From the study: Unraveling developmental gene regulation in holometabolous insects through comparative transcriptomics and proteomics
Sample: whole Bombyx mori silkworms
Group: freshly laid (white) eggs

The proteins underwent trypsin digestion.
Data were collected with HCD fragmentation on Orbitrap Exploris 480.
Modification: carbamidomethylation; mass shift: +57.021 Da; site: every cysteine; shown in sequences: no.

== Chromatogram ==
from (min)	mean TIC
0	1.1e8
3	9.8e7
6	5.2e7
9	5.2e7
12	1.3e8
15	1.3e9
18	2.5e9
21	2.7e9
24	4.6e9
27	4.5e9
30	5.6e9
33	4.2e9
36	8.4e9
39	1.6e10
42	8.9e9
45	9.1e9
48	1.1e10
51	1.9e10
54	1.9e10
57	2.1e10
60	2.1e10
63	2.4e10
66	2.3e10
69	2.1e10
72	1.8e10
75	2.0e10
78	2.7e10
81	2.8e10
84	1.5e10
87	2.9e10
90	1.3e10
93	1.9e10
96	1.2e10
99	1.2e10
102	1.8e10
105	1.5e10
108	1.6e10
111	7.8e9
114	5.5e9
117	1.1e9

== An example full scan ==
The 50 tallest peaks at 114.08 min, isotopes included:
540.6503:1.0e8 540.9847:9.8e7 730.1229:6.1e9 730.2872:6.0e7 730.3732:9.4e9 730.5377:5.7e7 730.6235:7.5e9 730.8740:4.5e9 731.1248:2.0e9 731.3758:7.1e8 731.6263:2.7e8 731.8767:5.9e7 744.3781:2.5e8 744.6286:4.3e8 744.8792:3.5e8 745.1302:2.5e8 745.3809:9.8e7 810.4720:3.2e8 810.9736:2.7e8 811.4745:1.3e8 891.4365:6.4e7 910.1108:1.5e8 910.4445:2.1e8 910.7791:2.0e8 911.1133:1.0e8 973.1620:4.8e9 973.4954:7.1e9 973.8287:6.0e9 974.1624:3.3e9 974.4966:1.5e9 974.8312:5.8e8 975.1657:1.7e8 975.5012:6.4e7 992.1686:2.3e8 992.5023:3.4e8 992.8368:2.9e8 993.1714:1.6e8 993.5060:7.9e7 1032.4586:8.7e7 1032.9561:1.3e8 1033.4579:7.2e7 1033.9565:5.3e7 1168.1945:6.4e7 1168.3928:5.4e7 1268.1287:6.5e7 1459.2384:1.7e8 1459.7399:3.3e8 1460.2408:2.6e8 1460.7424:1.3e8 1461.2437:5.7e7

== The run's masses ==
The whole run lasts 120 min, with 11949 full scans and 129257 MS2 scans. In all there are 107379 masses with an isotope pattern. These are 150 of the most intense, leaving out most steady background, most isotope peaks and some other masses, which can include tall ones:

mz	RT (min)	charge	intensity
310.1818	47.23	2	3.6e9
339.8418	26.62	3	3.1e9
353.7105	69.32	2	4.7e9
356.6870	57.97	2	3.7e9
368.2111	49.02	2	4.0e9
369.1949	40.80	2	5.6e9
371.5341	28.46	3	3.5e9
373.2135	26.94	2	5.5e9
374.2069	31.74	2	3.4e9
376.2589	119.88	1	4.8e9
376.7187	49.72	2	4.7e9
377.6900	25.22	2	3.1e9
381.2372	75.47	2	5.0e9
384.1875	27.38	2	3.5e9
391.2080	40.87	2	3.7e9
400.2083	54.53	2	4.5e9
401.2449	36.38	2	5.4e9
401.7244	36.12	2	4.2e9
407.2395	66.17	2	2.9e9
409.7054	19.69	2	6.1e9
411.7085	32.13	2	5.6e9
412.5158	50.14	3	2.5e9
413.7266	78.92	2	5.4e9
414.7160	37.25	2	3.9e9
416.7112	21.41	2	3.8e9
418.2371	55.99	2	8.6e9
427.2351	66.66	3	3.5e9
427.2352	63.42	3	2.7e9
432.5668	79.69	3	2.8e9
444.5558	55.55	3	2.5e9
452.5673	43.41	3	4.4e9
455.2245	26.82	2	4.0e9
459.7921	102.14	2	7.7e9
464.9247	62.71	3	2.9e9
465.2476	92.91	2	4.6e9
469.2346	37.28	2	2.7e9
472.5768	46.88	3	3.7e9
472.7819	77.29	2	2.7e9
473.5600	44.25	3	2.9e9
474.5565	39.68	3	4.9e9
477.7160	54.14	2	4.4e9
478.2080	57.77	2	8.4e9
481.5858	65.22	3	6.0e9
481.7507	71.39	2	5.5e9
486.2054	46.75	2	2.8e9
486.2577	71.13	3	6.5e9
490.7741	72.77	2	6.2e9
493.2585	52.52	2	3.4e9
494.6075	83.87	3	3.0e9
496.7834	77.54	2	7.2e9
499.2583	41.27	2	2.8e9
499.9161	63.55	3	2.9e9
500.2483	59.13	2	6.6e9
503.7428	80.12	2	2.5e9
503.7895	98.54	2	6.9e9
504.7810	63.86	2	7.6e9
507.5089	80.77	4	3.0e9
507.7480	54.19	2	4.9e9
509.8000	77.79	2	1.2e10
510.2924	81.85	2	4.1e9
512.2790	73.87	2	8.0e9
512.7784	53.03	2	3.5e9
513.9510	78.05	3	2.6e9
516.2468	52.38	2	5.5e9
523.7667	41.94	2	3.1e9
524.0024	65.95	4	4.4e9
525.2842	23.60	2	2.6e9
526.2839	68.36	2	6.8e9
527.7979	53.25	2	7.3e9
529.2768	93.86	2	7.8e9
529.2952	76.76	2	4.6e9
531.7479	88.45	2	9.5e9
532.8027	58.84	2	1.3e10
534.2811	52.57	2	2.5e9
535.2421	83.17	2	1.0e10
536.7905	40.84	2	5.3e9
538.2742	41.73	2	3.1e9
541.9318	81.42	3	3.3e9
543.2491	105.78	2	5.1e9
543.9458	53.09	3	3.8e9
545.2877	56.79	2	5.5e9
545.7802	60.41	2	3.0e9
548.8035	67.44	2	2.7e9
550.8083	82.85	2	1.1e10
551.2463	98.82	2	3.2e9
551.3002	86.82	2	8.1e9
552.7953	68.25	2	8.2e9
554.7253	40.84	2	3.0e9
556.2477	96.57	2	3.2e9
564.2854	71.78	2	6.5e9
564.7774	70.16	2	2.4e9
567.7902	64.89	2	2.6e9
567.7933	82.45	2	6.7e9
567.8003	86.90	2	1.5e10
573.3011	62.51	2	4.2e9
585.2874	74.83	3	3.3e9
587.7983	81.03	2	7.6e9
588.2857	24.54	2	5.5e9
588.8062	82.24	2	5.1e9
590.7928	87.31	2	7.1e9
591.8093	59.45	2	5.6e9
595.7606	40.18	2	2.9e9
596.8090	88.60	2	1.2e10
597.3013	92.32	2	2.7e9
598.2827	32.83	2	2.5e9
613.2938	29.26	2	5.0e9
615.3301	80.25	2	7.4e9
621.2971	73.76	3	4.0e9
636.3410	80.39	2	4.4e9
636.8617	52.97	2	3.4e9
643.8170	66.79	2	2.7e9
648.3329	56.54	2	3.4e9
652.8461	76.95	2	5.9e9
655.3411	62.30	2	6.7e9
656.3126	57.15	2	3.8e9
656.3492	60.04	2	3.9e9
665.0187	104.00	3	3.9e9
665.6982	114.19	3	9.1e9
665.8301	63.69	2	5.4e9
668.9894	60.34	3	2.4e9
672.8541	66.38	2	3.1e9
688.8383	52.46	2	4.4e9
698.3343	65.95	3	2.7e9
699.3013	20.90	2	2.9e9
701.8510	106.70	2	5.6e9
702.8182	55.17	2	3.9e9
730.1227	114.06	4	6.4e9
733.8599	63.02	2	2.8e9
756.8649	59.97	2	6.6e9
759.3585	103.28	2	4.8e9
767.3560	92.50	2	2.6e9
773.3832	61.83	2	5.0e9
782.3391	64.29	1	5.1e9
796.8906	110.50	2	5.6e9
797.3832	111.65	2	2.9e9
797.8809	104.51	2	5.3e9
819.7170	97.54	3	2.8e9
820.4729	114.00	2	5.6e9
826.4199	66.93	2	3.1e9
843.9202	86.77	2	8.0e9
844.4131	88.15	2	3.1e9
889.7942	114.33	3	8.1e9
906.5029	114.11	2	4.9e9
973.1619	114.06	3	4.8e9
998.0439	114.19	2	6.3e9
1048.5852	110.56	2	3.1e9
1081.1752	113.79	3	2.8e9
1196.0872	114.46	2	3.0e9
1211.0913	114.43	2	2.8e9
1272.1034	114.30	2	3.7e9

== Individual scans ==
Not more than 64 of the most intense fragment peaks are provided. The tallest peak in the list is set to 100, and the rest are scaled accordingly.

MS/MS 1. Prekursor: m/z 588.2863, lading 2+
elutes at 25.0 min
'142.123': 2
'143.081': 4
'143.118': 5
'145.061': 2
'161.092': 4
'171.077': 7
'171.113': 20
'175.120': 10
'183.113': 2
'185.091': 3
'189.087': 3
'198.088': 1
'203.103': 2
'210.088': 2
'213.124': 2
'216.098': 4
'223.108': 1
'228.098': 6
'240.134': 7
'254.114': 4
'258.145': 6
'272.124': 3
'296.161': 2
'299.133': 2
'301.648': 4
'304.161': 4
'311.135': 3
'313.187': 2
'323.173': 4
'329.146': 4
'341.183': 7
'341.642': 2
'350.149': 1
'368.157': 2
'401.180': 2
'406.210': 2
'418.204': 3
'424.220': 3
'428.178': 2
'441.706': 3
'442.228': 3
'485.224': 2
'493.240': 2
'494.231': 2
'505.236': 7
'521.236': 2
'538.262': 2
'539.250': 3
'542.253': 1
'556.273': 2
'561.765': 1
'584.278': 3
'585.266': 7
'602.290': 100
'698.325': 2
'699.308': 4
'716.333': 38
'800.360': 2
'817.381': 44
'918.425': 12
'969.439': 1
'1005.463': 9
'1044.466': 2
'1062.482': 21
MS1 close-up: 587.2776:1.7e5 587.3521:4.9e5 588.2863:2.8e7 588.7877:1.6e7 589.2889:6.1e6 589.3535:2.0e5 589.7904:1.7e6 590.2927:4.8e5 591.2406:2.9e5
Suggested sequence: LGSTTNPSNER
Probability: 99%
Other possibilities: none found
From: Low molecular mass lipoprotein PBMHP-12 (P09335)
Matched peaks: 143.118 a2 | 145.061 int. GS | 161.092 int. ST-28 | 171.077 int. ST-18 | 171.113 b2 | 175.120 y1 | 185.091 int. PS | 189.087 int. ST | 198.088 int. TN-18 | 203.103 int. TT | 216.098 int. TN | 240.134 b3-18 | 258.145 b3 | 299.133 int. NPS | 301.648 y5(2+) | 304.161 y2 | 341.183 b4-18 | 401.180 y3-17 | 418.204 y3 | 428.178 int. PSNE | 442.228 b5-18 | 494.231 y9-18(2+) | 505.236 y4 | 556.273 b6-18 | 584.278 y5-18 | 585.266 y5-17 | 602.290 y5 | 698.325 y6-18 | 699.308 y6-17 | 716.333 y6 | 800.360 y7-17 | 817.381 y7 | 918.425 y8 | 1005.463 y9 | 1044.466 y10-18 | 1062.482 y10

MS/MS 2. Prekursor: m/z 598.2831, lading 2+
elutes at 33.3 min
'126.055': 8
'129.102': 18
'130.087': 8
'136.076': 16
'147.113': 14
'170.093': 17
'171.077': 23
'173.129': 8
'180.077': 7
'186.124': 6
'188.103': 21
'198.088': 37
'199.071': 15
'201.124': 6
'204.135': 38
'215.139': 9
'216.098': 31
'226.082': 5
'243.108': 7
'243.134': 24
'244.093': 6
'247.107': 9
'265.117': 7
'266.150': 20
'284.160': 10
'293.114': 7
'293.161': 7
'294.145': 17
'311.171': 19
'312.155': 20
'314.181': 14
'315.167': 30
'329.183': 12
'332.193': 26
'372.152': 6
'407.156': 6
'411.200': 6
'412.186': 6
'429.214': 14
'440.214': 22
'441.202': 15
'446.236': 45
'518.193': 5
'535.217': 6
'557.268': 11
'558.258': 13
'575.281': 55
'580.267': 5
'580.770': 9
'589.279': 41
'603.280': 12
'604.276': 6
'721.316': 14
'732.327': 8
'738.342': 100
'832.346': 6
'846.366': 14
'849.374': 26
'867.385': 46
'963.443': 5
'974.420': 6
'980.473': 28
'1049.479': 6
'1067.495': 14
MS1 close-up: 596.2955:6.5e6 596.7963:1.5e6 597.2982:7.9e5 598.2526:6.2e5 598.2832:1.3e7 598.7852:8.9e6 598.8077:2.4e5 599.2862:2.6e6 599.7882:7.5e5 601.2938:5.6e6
Suggested sequence: QSLEYENQGK
Probability: 99%
Other possibilities: none found
From: Low molecular mass lipoprotein 4 (LP4, Q00801) (or a close relative)
Matched peaks: 129.102 y1-18 | 130.087 y1-17 | 136.076 Imm-Y | 147.113 y1 | 173.129 int. SL-28 | 186.124 y2-18 | 188.103 a2 | 198.088 b2-18 | 199.071 b2-17 | 201.124 int. SL | 204.135 y2 | 215.139 int. LE-28 | 216.098 b2 | 226.082 int. EN-18 | 243.108 int. NQ | 243.134 int. LE | 244.093 int. EN | 265.117 int. EY-28 | 293.114 int. EY | 311.171 b3-18 | 312.155 b3-17 | 314.181 y3-18 | 315.167 y3-17 | 329.183 b3 | 332.193 y3 | 372.152 int. ENQ | 407.156 int. YEN | 429.214 y4-17 | 440.214 b4-18 | 441.202 b4-17 | 446.236 y4 | 535.217 int. YENQ | 557.268 y5-18 | 558.258 y5-17 | 575.281 y5 | 589.279 p-18(2+) | 603.280 b5-18 | 721.316 y6-17 | 732.327 b6-18 | 738.342 y6 | 846.366 b7-18 | 849.374 y7-18 | 867.385 y7 | 963.443 y8-17 | 974.420 b8-18 | 980.473 y8 | 1067.495 y9

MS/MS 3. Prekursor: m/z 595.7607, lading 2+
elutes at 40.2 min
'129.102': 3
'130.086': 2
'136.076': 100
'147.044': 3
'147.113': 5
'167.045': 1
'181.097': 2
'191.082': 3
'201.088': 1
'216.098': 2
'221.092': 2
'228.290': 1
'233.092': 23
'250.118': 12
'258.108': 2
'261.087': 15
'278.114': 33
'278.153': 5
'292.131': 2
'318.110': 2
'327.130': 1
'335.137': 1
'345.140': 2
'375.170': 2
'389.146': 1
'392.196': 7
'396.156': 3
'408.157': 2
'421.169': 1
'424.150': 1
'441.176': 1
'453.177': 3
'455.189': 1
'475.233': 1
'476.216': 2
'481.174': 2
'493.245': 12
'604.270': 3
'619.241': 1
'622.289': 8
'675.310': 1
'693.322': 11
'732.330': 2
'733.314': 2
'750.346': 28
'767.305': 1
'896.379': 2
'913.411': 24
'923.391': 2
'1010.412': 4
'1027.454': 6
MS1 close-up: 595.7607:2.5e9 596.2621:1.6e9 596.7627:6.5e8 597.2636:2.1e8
Suggested sequence: YNYGAETNMK
Probability: 99%
Other possibilities: none found
From: Egg-specific protein (693022, Q17219)
Matched peaks: 129.102 y1-18 | 130.086 y1-17 | 136.076 Imm-Y | 147.113 y1 | 201.088 int. AE | 216.098 int. TN | 221.092 int. YG | 250.118 a2 | 258.108 int. GAE | 261.087 b2-17 | 278.114 b2 | 278.153 y2 | 292.131 int. YGA | 327.130 int. ETN-18 | 335.137 int. NYG | 345.140 int. ETN | 375.170 y3-17 | 392.196 y3 | 421.169 int. YGAE | 424.150 b3-17 | 441.176 b3 | 475.233 y4-18 | 476.216 y4-17 | 481.174 b4-17 | 493.245 y4 | 622.289 y5 | 675.310 y6-18 | 693.322 y6 | 732.330 y7-18 | 733.314 y7-17 | 750.346 y7 | 896.379 y8-17 | 913.411 y8 | 1027.454 y9

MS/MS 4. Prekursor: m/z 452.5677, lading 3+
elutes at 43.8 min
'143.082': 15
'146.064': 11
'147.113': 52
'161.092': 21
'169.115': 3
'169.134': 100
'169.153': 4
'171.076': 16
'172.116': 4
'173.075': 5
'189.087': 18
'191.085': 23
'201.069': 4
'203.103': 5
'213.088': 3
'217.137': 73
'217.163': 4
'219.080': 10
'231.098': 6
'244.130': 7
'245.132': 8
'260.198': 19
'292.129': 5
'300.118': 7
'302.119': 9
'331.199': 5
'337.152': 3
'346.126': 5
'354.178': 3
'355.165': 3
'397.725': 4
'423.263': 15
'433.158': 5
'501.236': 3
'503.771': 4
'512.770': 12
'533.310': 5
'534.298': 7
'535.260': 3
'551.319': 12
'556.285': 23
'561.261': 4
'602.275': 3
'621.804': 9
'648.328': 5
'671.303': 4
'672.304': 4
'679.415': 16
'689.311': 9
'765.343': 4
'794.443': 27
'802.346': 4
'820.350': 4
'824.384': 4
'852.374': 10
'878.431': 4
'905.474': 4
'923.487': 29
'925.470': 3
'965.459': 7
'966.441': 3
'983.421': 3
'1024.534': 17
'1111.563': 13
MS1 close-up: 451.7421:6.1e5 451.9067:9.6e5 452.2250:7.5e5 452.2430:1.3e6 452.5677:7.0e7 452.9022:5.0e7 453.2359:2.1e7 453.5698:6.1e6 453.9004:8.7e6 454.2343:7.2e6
Suggested sequence: IMSTEDKQYLK
Probability: 99%
Other possibilities: none found
From: Low molecular mass lipoprotein PBMHP-6 (P09334)
Matched peaks: 147.113 y1 | 161.092 int. ST-28 | 171.076 int. ST-18 | 189.087 int. ST | 191.085 int. MS-28 | 201.069 int. MS-18 | 203.103 int. TE-28 | 213.088 int. TE-18 | 217.137 a2 | 219.080 int. MS | 231.098 int. TE | 244.130 int. DK | 245.132 b2 | 260.198 y2 | 292.129 int. QY | 346.126 int. TED | 397.725 y6(2+) | 423.263 y3 | 433.158 int. STED | 512.770 y8(2+) | 533.310 y4-18 | 534.298 y4-17 | 551.319 y4 | 556.285 y9(2+) | 621.804 y10(2+) | 679.415 y5 | 794.443 y6 | 905.474 y7-18 | 923.487 y7 | 1024.534 y8 | 1111.563 y9

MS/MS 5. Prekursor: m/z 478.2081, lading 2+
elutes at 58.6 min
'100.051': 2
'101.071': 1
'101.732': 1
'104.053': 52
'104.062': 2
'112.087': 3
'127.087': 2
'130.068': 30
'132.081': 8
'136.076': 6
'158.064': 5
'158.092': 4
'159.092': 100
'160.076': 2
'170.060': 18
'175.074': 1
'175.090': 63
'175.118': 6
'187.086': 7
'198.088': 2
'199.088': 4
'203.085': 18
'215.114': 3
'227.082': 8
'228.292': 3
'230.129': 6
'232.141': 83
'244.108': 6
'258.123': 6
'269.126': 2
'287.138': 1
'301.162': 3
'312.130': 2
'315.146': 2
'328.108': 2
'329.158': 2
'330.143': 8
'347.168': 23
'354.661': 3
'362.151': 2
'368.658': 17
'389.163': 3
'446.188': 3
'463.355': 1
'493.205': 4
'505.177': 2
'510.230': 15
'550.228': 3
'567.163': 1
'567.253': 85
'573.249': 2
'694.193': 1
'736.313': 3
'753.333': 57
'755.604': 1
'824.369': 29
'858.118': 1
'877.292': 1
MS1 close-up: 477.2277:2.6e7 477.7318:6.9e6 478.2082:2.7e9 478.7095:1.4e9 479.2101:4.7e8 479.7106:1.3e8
Suggested sequence: MAWGYN[+0.9840]GR
Probability: 99%
Other possibilities: none found
From: Low molecular mass lipoprotein 3 (LP3, Q00802) (or a close relative)
Matched peaks: 104.053 Imm-M | 112.087 Imm-R-17 | 136.076 Imm-Y | 158.092 y1-17 | 159.092 Imm-W | 175.090 a2 | 175.118 y1 | 203.085 b2 | 215.114 y2-17 | 230.129 int. AW-28 | 232.141 y2 | 244.108 int. WG | 258.123 int. AW | 315.146 int. AWG | 329.158 y3-18 | 330.143 y3-17 | 347.168 y3 | 368.658 y6-17(2+) | 389.163 b3 | 446.188 b4 | 493.205 y4-17 | 510.230 y4 | 550.228 y5-17 | 567.253 y5 | 736.313 y6-17 | 753.333 y6 | 824.369 y7

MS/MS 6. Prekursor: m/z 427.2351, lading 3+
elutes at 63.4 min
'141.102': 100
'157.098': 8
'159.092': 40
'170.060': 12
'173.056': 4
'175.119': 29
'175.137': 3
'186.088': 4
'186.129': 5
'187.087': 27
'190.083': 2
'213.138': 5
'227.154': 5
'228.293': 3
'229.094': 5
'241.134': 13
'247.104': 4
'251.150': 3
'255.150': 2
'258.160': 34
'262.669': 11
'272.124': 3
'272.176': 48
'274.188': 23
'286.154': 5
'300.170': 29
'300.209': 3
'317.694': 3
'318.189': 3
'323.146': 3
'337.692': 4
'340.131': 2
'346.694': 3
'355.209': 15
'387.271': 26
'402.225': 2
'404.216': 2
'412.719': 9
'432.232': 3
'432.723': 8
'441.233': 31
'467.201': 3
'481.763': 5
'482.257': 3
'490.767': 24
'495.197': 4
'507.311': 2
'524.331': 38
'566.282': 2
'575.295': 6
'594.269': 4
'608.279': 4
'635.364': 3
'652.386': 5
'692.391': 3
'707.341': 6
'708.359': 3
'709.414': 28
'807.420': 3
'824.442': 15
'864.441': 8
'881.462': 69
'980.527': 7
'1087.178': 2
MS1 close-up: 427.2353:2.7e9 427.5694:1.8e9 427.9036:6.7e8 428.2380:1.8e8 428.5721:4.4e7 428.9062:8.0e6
Suggested sequence: LWVGNGEHIVR
Probability: 99%
Other possibilities: none found
From: Uncharacterized protein (A0A8R1WFA7)
Matched peaks: 157.098 int. VG | 159.092 Imm-W | 175.119 y1 | 229.094 int. GNG | 251.150 int. HI | 258.160 int. WV-28 | 262.669 y4(2+) | 272.176 a2 | 274.188 y2 | 286.154 int. WV | 300.170 b2 | 318.189 y5-18(2+) | 346.694 y6-18(2+) | 387.271 y3 | 412.719 y7(2+) | 432.232 y8-18(2+) | 432.723 y8-17(2+) | 441.233 y8(2+) | 481.763 y9-18(2+) | 482.257 y9-17(2+) | 490.767 y9(2+) | 524.331 y4 | 575.295 y10-17(2+) | 635.364 y5-18 | 692.391 y6-18 | 824.442 y7 | 864.441 y8-17 | 881.462 y8 | 980.527 y9

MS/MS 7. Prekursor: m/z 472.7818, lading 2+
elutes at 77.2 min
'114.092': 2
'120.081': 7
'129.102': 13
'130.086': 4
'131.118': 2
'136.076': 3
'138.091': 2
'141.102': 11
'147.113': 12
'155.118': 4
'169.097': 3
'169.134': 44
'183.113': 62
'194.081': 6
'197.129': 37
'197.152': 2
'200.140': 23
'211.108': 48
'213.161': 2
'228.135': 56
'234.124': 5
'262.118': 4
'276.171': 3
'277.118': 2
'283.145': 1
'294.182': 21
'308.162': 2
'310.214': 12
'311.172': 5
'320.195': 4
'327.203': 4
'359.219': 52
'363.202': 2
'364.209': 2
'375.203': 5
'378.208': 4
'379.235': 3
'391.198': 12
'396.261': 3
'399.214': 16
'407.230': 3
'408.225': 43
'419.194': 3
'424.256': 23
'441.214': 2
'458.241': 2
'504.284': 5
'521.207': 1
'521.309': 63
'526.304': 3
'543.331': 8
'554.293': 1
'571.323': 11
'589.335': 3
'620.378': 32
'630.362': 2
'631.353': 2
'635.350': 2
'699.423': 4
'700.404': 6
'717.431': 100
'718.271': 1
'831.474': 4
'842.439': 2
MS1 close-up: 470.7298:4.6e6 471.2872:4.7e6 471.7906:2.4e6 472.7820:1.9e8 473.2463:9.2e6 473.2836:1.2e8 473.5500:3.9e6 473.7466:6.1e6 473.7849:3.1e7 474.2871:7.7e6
Suggested sequence: LNPVINFK
Probability: 99%
Other possibilities: none found
From: Apolipophorin protein (I, G1UIS8)
Matched peaks: 120.081 Imm-F | 129.102 y1-18 | 130.086 y1-17 | 147.113 y1 | 169.134 int. PV-28 | 197.129 int. PV | 200.140 a2 | 211.108 b2-17 | 213.161 int. VI | 228.135 b2 | 234.124 int. NF-28 | 262.118 int. NF | 276.171 y2-18 | 294.182 y2 | 308.162 b3-17 | 310.214 int. PVI | 311.172 int. NPV | 327.203 int. VIN | 359.219 y6(2+) | 375.203 int. INF | 391.198 y3-17 | 396.261 a4 | 407.230 b4-17 | 408.225 y3 | 424.256 b4 | 504.284 y4-17 | 521.309 y4 | 571.323 int. PVINF | 620.378 y5 | 700.404 y6-17 | 717.431 y6 | 831.474 y7

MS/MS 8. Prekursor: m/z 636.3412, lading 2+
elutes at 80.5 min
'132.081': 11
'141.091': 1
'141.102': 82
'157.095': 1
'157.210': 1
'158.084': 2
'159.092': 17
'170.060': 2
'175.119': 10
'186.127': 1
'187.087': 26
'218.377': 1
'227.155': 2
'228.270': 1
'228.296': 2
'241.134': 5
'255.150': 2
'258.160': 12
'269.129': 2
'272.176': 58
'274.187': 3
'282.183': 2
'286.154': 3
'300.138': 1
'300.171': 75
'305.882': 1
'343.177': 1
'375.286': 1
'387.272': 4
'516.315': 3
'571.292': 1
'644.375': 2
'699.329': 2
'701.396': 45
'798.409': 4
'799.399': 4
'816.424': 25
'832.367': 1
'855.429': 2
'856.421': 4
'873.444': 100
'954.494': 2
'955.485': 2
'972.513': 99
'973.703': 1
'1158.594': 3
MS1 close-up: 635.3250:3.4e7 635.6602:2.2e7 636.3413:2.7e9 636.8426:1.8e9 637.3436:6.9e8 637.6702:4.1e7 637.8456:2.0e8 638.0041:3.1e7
Suggested sequence: LWVGN[+0.9840]GQEIVR
Probability: 99%
Other possibilities: none found
From: Low molecular mass lipoprotein PBMHPC-23 (P09338)
Matched peaks: 159.092 Imm-W | 175.119 y1 | 258.160 int. WV-28 | 272.176 a2 | 274.187 y2 | 286.154 int. WV | 300.171 b2 | 343.177 int. WVG | 387.272 y3 | 516.315 y4 | 571.292 b5 | 644.375 y5 | 701.396 y6 | 798.409 y7-18 | 799.399 y7-17 | 816.424 y7 | 855.429 y8-18 | 856.421 y8-17 | 873.444 y8 | 954.494 y9-18 | 955.485 y9-17 | 972.513 y9 | 1158.594 y10

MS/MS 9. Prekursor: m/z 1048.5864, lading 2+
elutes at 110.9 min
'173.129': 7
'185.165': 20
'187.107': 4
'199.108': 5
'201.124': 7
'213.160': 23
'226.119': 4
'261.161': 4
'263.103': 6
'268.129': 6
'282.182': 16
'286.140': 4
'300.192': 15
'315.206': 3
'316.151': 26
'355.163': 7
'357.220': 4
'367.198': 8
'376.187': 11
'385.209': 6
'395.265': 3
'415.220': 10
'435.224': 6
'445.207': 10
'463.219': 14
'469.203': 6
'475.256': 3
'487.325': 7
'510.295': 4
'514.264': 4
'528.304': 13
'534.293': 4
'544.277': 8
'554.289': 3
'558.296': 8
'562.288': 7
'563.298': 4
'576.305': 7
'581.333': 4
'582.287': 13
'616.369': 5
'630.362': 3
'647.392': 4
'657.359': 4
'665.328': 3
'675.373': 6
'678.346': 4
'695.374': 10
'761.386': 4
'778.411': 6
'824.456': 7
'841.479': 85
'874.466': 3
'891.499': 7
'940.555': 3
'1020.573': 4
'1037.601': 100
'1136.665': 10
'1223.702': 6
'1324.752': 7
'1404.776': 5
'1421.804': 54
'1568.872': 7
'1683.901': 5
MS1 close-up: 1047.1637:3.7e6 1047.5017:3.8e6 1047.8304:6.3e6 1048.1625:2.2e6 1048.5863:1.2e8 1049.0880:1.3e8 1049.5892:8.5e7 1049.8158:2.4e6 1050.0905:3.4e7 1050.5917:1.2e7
Suggested sequence: IVSLDFPTSVPVPQENLIK
Probability: 99%
Other possibilities: none found
From: Vitellogenin (VG, Q27309)
Matched peaks: 173.129 int. SL-28 | 185.165 a2 | 187.107 int. VS | 199.108 int. PT | 201.124 int. SL | 213.160 b2 | 226.119 int. PQ | 263.103 int. DF | 268.129 int. PTS-18 | 282.182 b3-18 | 286.140 int. PTS | 300.192 b3 | 316.151 int. SLD | 355.163 int. PQE | 376.187 int. LDF | 385.209 int. PTSV | 395.265 b4-18 | 415.220 int. VSLD | 463.219 int. SLDF | 469.203 int. PQEN | 487.325 y4 | 510.295 b5-18 | 528.304 b5 | 581.333 int. PTSVPV | 582.287 int. PQENL | 616.369 y5 | 657.359 b6-18 | 665.328 int. PVPQEN | 675.373 b6 | 695.374 int. PQENLI | 824.456 y7-17 | 841.479 y7 | 940.555 y8 | 1020.573 y9-17 | 1037.601 y9 | 1136.665 y10 | 1223.702 y11 | 1324.752 y12 | 1404.776 y13-17 | 1421.804 y13 | 1568.872 y14 | 1683.901 y15

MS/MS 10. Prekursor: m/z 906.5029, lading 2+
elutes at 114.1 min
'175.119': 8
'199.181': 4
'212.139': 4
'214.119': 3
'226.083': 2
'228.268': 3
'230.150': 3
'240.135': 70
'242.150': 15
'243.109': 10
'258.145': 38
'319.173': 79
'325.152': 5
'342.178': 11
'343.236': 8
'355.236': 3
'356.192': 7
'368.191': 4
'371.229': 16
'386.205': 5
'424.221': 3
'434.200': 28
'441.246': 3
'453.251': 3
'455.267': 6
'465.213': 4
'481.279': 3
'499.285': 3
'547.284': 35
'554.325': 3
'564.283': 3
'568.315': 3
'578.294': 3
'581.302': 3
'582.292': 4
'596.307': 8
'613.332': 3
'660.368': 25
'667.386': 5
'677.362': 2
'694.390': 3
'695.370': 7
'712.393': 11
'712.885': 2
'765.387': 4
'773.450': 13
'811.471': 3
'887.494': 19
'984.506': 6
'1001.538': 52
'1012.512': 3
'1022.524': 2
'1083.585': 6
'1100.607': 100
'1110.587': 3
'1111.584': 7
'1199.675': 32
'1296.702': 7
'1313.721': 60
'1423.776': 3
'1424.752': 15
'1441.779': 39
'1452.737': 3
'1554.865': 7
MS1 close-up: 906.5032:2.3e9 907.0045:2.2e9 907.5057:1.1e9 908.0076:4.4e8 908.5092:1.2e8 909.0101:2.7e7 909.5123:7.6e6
Suggested sequence: GSIIQNVVNNLIIDGSR
Probability: 99%
Other possibilities: none found
From: Low molecular mass lipoprotein PBMHPC-21 (P09337)
Matched peaks: 175.119 y1 | 214.119 int. NV | 230.150 a3 | 240.135 b3-18 | 242.150 int. IQ | 243.109 int. QN | 258.145 b3 | 319.173 y3 | 342.178 int. QNV | 343.236 a4 | 355.236 int. IIQ | 356.192 int. IQN | 371.229 b4 | 434.200 y4 | 441.246 int. QNVV | 481.279 b5-18 | 499.285 b5 | 547.284 y5 | 596.307 b6-17 | 613.332 b6 | 660.368 y6 | 694.390 b7-18 | 695.370 b7-17 | 712.393 b7 | 712.885 y13-17(2+) | 773.450 y7 | 811.471 b8 | 887.494 y8 | 984.506 y9-17 | 1001.538 y9 | 1022.524 b10-17 | 1083.585 y10-17 | 1100.607 y10 | 1199.675 y11 | 1296.702 y12-17 | 1313.721 y12 | 1423.776 y13-18 | 1424.752 y13-17 | 1441.779 y13 | 1554.865 y14

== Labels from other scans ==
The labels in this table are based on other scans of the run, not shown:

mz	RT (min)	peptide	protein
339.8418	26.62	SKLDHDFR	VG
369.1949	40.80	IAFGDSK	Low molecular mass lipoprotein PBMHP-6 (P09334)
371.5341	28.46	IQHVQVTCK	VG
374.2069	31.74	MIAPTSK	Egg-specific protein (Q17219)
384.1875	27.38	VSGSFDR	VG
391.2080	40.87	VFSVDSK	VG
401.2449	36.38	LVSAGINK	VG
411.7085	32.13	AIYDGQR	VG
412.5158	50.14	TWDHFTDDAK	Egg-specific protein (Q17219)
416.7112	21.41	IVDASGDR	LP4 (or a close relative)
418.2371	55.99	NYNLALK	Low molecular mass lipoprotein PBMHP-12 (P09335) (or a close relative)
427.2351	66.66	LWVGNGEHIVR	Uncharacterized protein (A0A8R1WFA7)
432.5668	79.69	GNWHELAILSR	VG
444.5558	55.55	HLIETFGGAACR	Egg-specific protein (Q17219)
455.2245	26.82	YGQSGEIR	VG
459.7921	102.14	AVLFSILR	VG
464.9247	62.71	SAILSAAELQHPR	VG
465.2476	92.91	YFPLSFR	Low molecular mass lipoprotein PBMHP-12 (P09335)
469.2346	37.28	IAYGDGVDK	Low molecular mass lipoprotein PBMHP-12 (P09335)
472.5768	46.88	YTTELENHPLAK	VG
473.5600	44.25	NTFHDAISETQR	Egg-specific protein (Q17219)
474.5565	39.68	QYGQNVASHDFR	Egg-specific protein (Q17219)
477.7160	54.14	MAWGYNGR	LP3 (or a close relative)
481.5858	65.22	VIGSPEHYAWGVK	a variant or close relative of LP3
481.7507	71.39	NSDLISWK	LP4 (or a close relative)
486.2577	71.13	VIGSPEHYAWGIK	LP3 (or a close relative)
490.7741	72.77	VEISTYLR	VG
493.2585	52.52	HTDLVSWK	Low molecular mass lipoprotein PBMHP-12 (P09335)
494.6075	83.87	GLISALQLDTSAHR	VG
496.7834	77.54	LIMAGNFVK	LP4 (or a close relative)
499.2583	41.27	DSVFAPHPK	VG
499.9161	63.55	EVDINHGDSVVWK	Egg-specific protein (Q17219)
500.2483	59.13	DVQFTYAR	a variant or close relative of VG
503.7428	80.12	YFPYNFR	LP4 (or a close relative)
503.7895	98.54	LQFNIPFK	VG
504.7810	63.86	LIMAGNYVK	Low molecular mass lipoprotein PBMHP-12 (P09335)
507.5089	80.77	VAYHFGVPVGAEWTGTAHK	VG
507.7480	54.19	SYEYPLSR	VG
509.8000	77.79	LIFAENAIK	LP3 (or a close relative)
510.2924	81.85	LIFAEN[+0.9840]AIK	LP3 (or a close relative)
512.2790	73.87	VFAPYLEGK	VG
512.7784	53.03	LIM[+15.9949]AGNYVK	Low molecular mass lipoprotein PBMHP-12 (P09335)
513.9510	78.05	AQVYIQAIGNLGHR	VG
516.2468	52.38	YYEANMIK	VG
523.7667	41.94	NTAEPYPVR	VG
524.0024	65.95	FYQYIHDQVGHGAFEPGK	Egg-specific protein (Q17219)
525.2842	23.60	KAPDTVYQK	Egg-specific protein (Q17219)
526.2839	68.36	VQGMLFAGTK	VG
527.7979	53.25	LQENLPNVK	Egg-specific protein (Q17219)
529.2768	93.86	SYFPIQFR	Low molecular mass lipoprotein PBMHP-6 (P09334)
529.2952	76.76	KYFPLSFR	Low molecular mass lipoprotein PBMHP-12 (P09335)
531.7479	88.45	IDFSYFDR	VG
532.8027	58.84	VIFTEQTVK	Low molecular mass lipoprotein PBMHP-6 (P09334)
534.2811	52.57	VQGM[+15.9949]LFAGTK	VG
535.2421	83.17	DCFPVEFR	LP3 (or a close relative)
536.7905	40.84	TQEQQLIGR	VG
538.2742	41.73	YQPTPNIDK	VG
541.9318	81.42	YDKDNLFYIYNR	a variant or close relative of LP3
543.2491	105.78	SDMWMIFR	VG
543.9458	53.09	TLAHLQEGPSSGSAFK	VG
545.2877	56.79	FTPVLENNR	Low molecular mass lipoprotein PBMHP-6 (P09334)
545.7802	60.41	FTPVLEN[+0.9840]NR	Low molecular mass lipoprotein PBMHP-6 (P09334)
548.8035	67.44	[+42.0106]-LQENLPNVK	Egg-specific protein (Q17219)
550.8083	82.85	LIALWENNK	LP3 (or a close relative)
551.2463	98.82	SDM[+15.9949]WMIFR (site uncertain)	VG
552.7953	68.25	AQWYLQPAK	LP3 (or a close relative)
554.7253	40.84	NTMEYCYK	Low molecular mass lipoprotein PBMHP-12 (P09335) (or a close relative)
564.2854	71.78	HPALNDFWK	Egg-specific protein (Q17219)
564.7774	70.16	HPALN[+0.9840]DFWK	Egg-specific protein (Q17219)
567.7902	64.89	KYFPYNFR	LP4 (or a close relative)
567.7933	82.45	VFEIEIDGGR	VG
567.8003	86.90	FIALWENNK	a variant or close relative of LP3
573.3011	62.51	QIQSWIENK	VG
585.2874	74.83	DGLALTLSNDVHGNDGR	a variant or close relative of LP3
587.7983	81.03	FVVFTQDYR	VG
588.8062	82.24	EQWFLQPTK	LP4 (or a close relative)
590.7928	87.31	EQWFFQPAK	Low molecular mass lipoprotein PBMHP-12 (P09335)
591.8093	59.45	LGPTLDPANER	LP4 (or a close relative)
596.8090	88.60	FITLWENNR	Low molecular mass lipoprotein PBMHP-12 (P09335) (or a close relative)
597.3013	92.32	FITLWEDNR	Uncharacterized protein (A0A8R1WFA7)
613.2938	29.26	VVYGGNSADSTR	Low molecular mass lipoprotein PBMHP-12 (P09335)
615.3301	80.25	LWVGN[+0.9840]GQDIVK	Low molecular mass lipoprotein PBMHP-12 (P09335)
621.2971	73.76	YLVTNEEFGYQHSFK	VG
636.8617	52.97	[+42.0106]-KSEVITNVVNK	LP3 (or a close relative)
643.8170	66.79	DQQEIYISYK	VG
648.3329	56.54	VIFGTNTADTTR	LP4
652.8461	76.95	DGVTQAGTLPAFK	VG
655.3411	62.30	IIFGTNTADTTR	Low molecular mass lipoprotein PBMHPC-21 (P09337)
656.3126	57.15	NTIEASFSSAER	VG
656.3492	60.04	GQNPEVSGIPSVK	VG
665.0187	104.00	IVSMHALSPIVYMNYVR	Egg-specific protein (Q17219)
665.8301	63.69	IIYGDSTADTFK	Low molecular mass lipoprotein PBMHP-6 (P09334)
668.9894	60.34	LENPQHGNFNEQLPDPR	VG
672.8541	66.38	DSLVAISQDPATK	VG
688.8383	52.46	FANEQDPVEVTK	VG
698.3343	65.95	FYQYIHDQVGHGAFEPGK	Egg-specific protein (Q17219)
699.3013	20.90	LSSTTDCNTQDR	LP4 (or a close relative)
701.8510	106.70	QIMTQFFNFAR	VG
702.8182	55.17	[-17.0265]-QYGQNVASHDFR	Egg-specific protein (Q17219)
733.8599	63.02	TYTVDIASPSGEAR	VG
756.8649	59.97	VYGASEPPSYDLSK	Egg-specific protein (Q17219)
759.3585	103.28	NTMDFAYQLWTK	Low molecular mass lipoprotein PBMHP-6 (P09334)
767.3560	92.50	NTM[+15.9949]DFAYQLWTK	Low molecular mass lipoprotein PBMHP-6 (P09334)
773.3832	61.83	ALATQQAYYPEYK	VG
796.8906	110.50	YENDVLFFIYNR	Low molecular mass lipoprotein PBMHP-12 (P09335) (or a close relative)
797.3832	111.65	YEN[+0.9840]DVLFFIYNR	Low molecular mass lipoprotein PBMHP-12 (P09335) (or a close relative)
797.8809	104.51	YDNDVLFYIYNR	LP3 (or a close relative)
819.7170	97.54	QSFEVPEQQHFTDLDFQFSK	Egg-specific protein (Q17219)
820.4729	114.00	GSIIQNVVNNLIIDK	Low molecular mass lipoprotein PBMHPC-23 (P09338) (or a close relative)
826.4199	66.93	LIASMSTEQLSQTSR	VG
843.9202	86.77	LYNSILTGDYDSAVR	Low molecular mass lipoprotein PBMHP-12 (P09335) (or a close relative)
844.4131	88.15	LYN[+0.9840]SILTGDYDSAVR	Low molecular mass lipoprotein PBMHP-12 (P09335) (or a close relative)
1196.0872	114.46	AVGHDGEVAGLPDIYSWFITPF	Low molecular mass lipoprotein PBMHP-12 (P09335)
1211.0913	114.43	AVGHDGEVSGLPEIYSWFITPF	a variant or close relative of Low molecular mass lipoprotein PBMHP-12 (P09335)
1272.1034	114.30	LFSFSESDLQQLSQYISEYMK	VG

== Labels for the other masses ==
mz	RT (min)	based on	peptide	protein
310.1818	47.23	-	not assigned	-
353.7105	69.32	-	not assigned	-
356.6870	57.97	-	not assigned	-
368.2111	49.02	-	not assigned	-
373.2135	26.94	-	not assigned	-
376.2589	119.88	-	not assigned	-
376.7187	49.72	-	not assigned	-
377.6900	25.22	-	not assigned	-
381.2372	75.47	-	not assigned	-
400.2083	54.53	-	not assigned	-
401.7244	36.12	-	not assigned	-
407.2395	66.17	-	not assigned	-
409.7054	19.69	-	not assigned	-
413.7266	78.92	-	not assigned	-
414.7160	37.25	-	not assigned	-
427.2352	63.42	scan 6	LWVGNGEHIVR	Uncharacterized protein (A0A8R1WFA7)
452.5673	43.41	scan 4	IMSTEDKQYLK	Low molecular mass lipoprotein PBMHP-6 (P09334)
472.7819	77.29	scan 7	LNPVINFK	I
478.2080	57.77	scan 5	MAWGYN[+0.9840]GR	LP3 (or a close relative)
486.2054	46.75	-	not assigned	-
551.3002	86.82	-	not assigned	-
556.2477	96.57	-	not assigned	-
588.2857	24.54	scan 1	LGSTTNPSNER	Low molecular mass lipoprotein PBMHP-12 (P09335)
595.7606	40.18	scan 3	YNYGAETNMK	Egg-specific protein (Q17219)
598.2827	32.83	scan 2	QSLEYENQGK	LP4 (or a close relative)
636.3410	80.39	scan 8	LWVGN[+0.9840]GQEIVR	Low molecular mass lipoprotein PBMHPC-23 (P09338)
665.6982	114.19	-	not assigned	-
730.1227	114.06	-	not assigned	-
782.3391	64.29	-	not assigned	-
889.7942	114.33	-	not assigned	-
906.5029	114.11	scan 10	GSIIQNVVNNLIIDGSR	Low molecular mass lipoprotein PBMHPC-21 (P09337)
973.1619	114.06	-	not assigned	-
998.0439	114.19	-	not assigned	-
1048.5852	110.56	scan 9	IVSLDFPTSVPVPQENLIK	VG
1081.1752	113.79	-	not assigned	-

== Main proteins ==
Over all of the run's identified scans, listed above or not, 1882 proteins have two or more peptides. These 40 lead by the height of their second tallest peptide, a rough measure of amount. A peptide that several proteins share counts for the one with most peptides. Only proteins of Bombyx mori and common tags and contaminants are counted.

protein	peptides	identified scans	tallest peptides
Low molecular mass lipoprotein 3 (LP3, Q00802)	174	1783	1.5e10 1.2e10 1.1e10
Low molecular mass lipoprotein PBMHP-12 (P09335)	136	1119	1.2e10 8.6e9 8.0e9
Vitellogenin (VG, Q27309)	720	5039	9.5e9 8.0e9 7.7e9
Low molecular mass lipoprotein PBMHP-6 (P09334)	98	801	1.3e10 7.8e9 5.6e9
Egg-specific protein (693022, Q17219)	287	2513	7.3e9 6.6e9 6.5e9
Low molecular mass lipoprotein 4 (LP4, Q00801)	58	497	7.2e9 5.6e9 5.5e9
Low molecular mass lipoprotein PBMHPC-21 (P09337)	8	39	6.7e9 4.9e9 1.7e8
Low molecular mass lipoprotein PBMHPC-23 (P09338)	34	257	5.6e9 4.4e9 2.4e9
Uncharacterized protein (A0A8R1WFA7)	11	108	3.5e9 2.7e9 1.2e8
Apolipophorin protein (I, G1UIS8)	505	1858	2.7e9 2.4e9 1.8e9
Elongation factor 1-alpha (P29520)	43	139	2.1e9 1.5e9 1.2e9
Trypsin (P00761, Sus scrofa), a common contaminant	11	30	2.2e9 1.2e9 5.1e7
Keratin, type II cytoskeletal 1 (KRT1, P04264, Homo sapiens), a common contaminant	52	180	1.1e9 8.6e8 7.5e8
Fibroinase (Q6T9Z7)	29	117	1.4e9 8.2e8 7.2e8
Hemolymph protein (Q05432)	31	112	1.5e9 8.1e8 4.7e8
Actin, cytoplasmic A4 (A4, P84183)	35	109	9.3e8 7.9e8 6.6e8
Fatty acid-binding protein, muscle (BmFABP1, Q2QEH2)	21	56	1.0e9 7.6e8 3.9e8
Heat shock protein hsp 19.9 (Hsp19.9, Q5R1P7)	21	97	1.6e9 7.5e8 6.8e8
Heat shock protein hsp20.4 (Hsp20.4, Q9GSB6)	44	154	1.4e9 7.3e8 6.6e8
Enolase (100037426, A1YQ87)	36	101	8.7e8 6.1e8 3.6e8
Mitochondrial aldehyde dehydrogenase (692889, Q2F5Y9)	42	100	7.3e8 5.9e8 4.2e8
Keratin, type I cytoskeletal 10 (KRT10, P13645, Homo sapiens), a common contaminant	46	126	6.8e8 5.8e8 5.1e8
Glyceraldehyde-3-phosphate dehydrogenase (BmGAPDH, Q1EPM0)	37	104	6.2e8 5.8e8 4.9e8
Heat shock 70 kDa protein cognate 4 (BmHSC70-4, Q8N0P2)	42	127	6.4e8 5.6e8 5.1e8
Heat shock protein 83 (Hsp83, Q9BLC5)	70	206	1.0e9 5.5e8 4.6e8
Perilipin (692833, Q2F665)	29	70	5.5e8 5.4e8 2.7e8
SHSP domain-containing protein (A0A8R2LV58)	20	38	1.1e9 5.0e8 4.6e8
arginine kinase (AK, K4PWX1)	38	91	5.9e8 4.8e8 4.4e8
14-3-3 protein zeta (14-3-3zeta, Q2F637)	17	51	6.4e8 4.7e8 3.6e8
Tubulin alpha chain (P52273)	31	81	8.5e8 4.6e8 3.7e8
Peroxiredoxin-5 (732921, Q1HQ45)	18	64	4.9e8 4.6e8 4.0e8
30K protein 3 (H9B436)	19	63	6.6e8 4.6e8 4.3e8
Annexin (692381, Q9NL61)	37	67	9.4e8 4.5e8 3.0e8
NADP-dependent oxidoreductase domain-containing protein (A0A8R2ALZ1)	35	81	8.0e8 4.0e8 3.7e8
3DE-3beta-reductase (101735876, A0A1B2G267)	36	105	5.1e8 3.9e8 2.7e8
SHSP domain-containing protein (101736652, A0A8R1WFA8)	34	93	7.6e8 3.9e8 3.5e8
thioredoxin-dependent peroxiredoxin (692638, A0A8R2G729)	21	50	5.9e8 3.9e8 3.8e8
Heat shock protein hsp20.1 (Hsp20.1, Q5R1P6)	18	54	5.1e8 3.6e8 2.2e8
Peptidyl-prolyl cis-trans isomerase (Q5CCL3)	13	45	6.2e8 3.6e8 3.3e8
Serine protease nudel (692672, A0A8R2C6P3)	88	206	5.2e8 3.4e8 3.3e8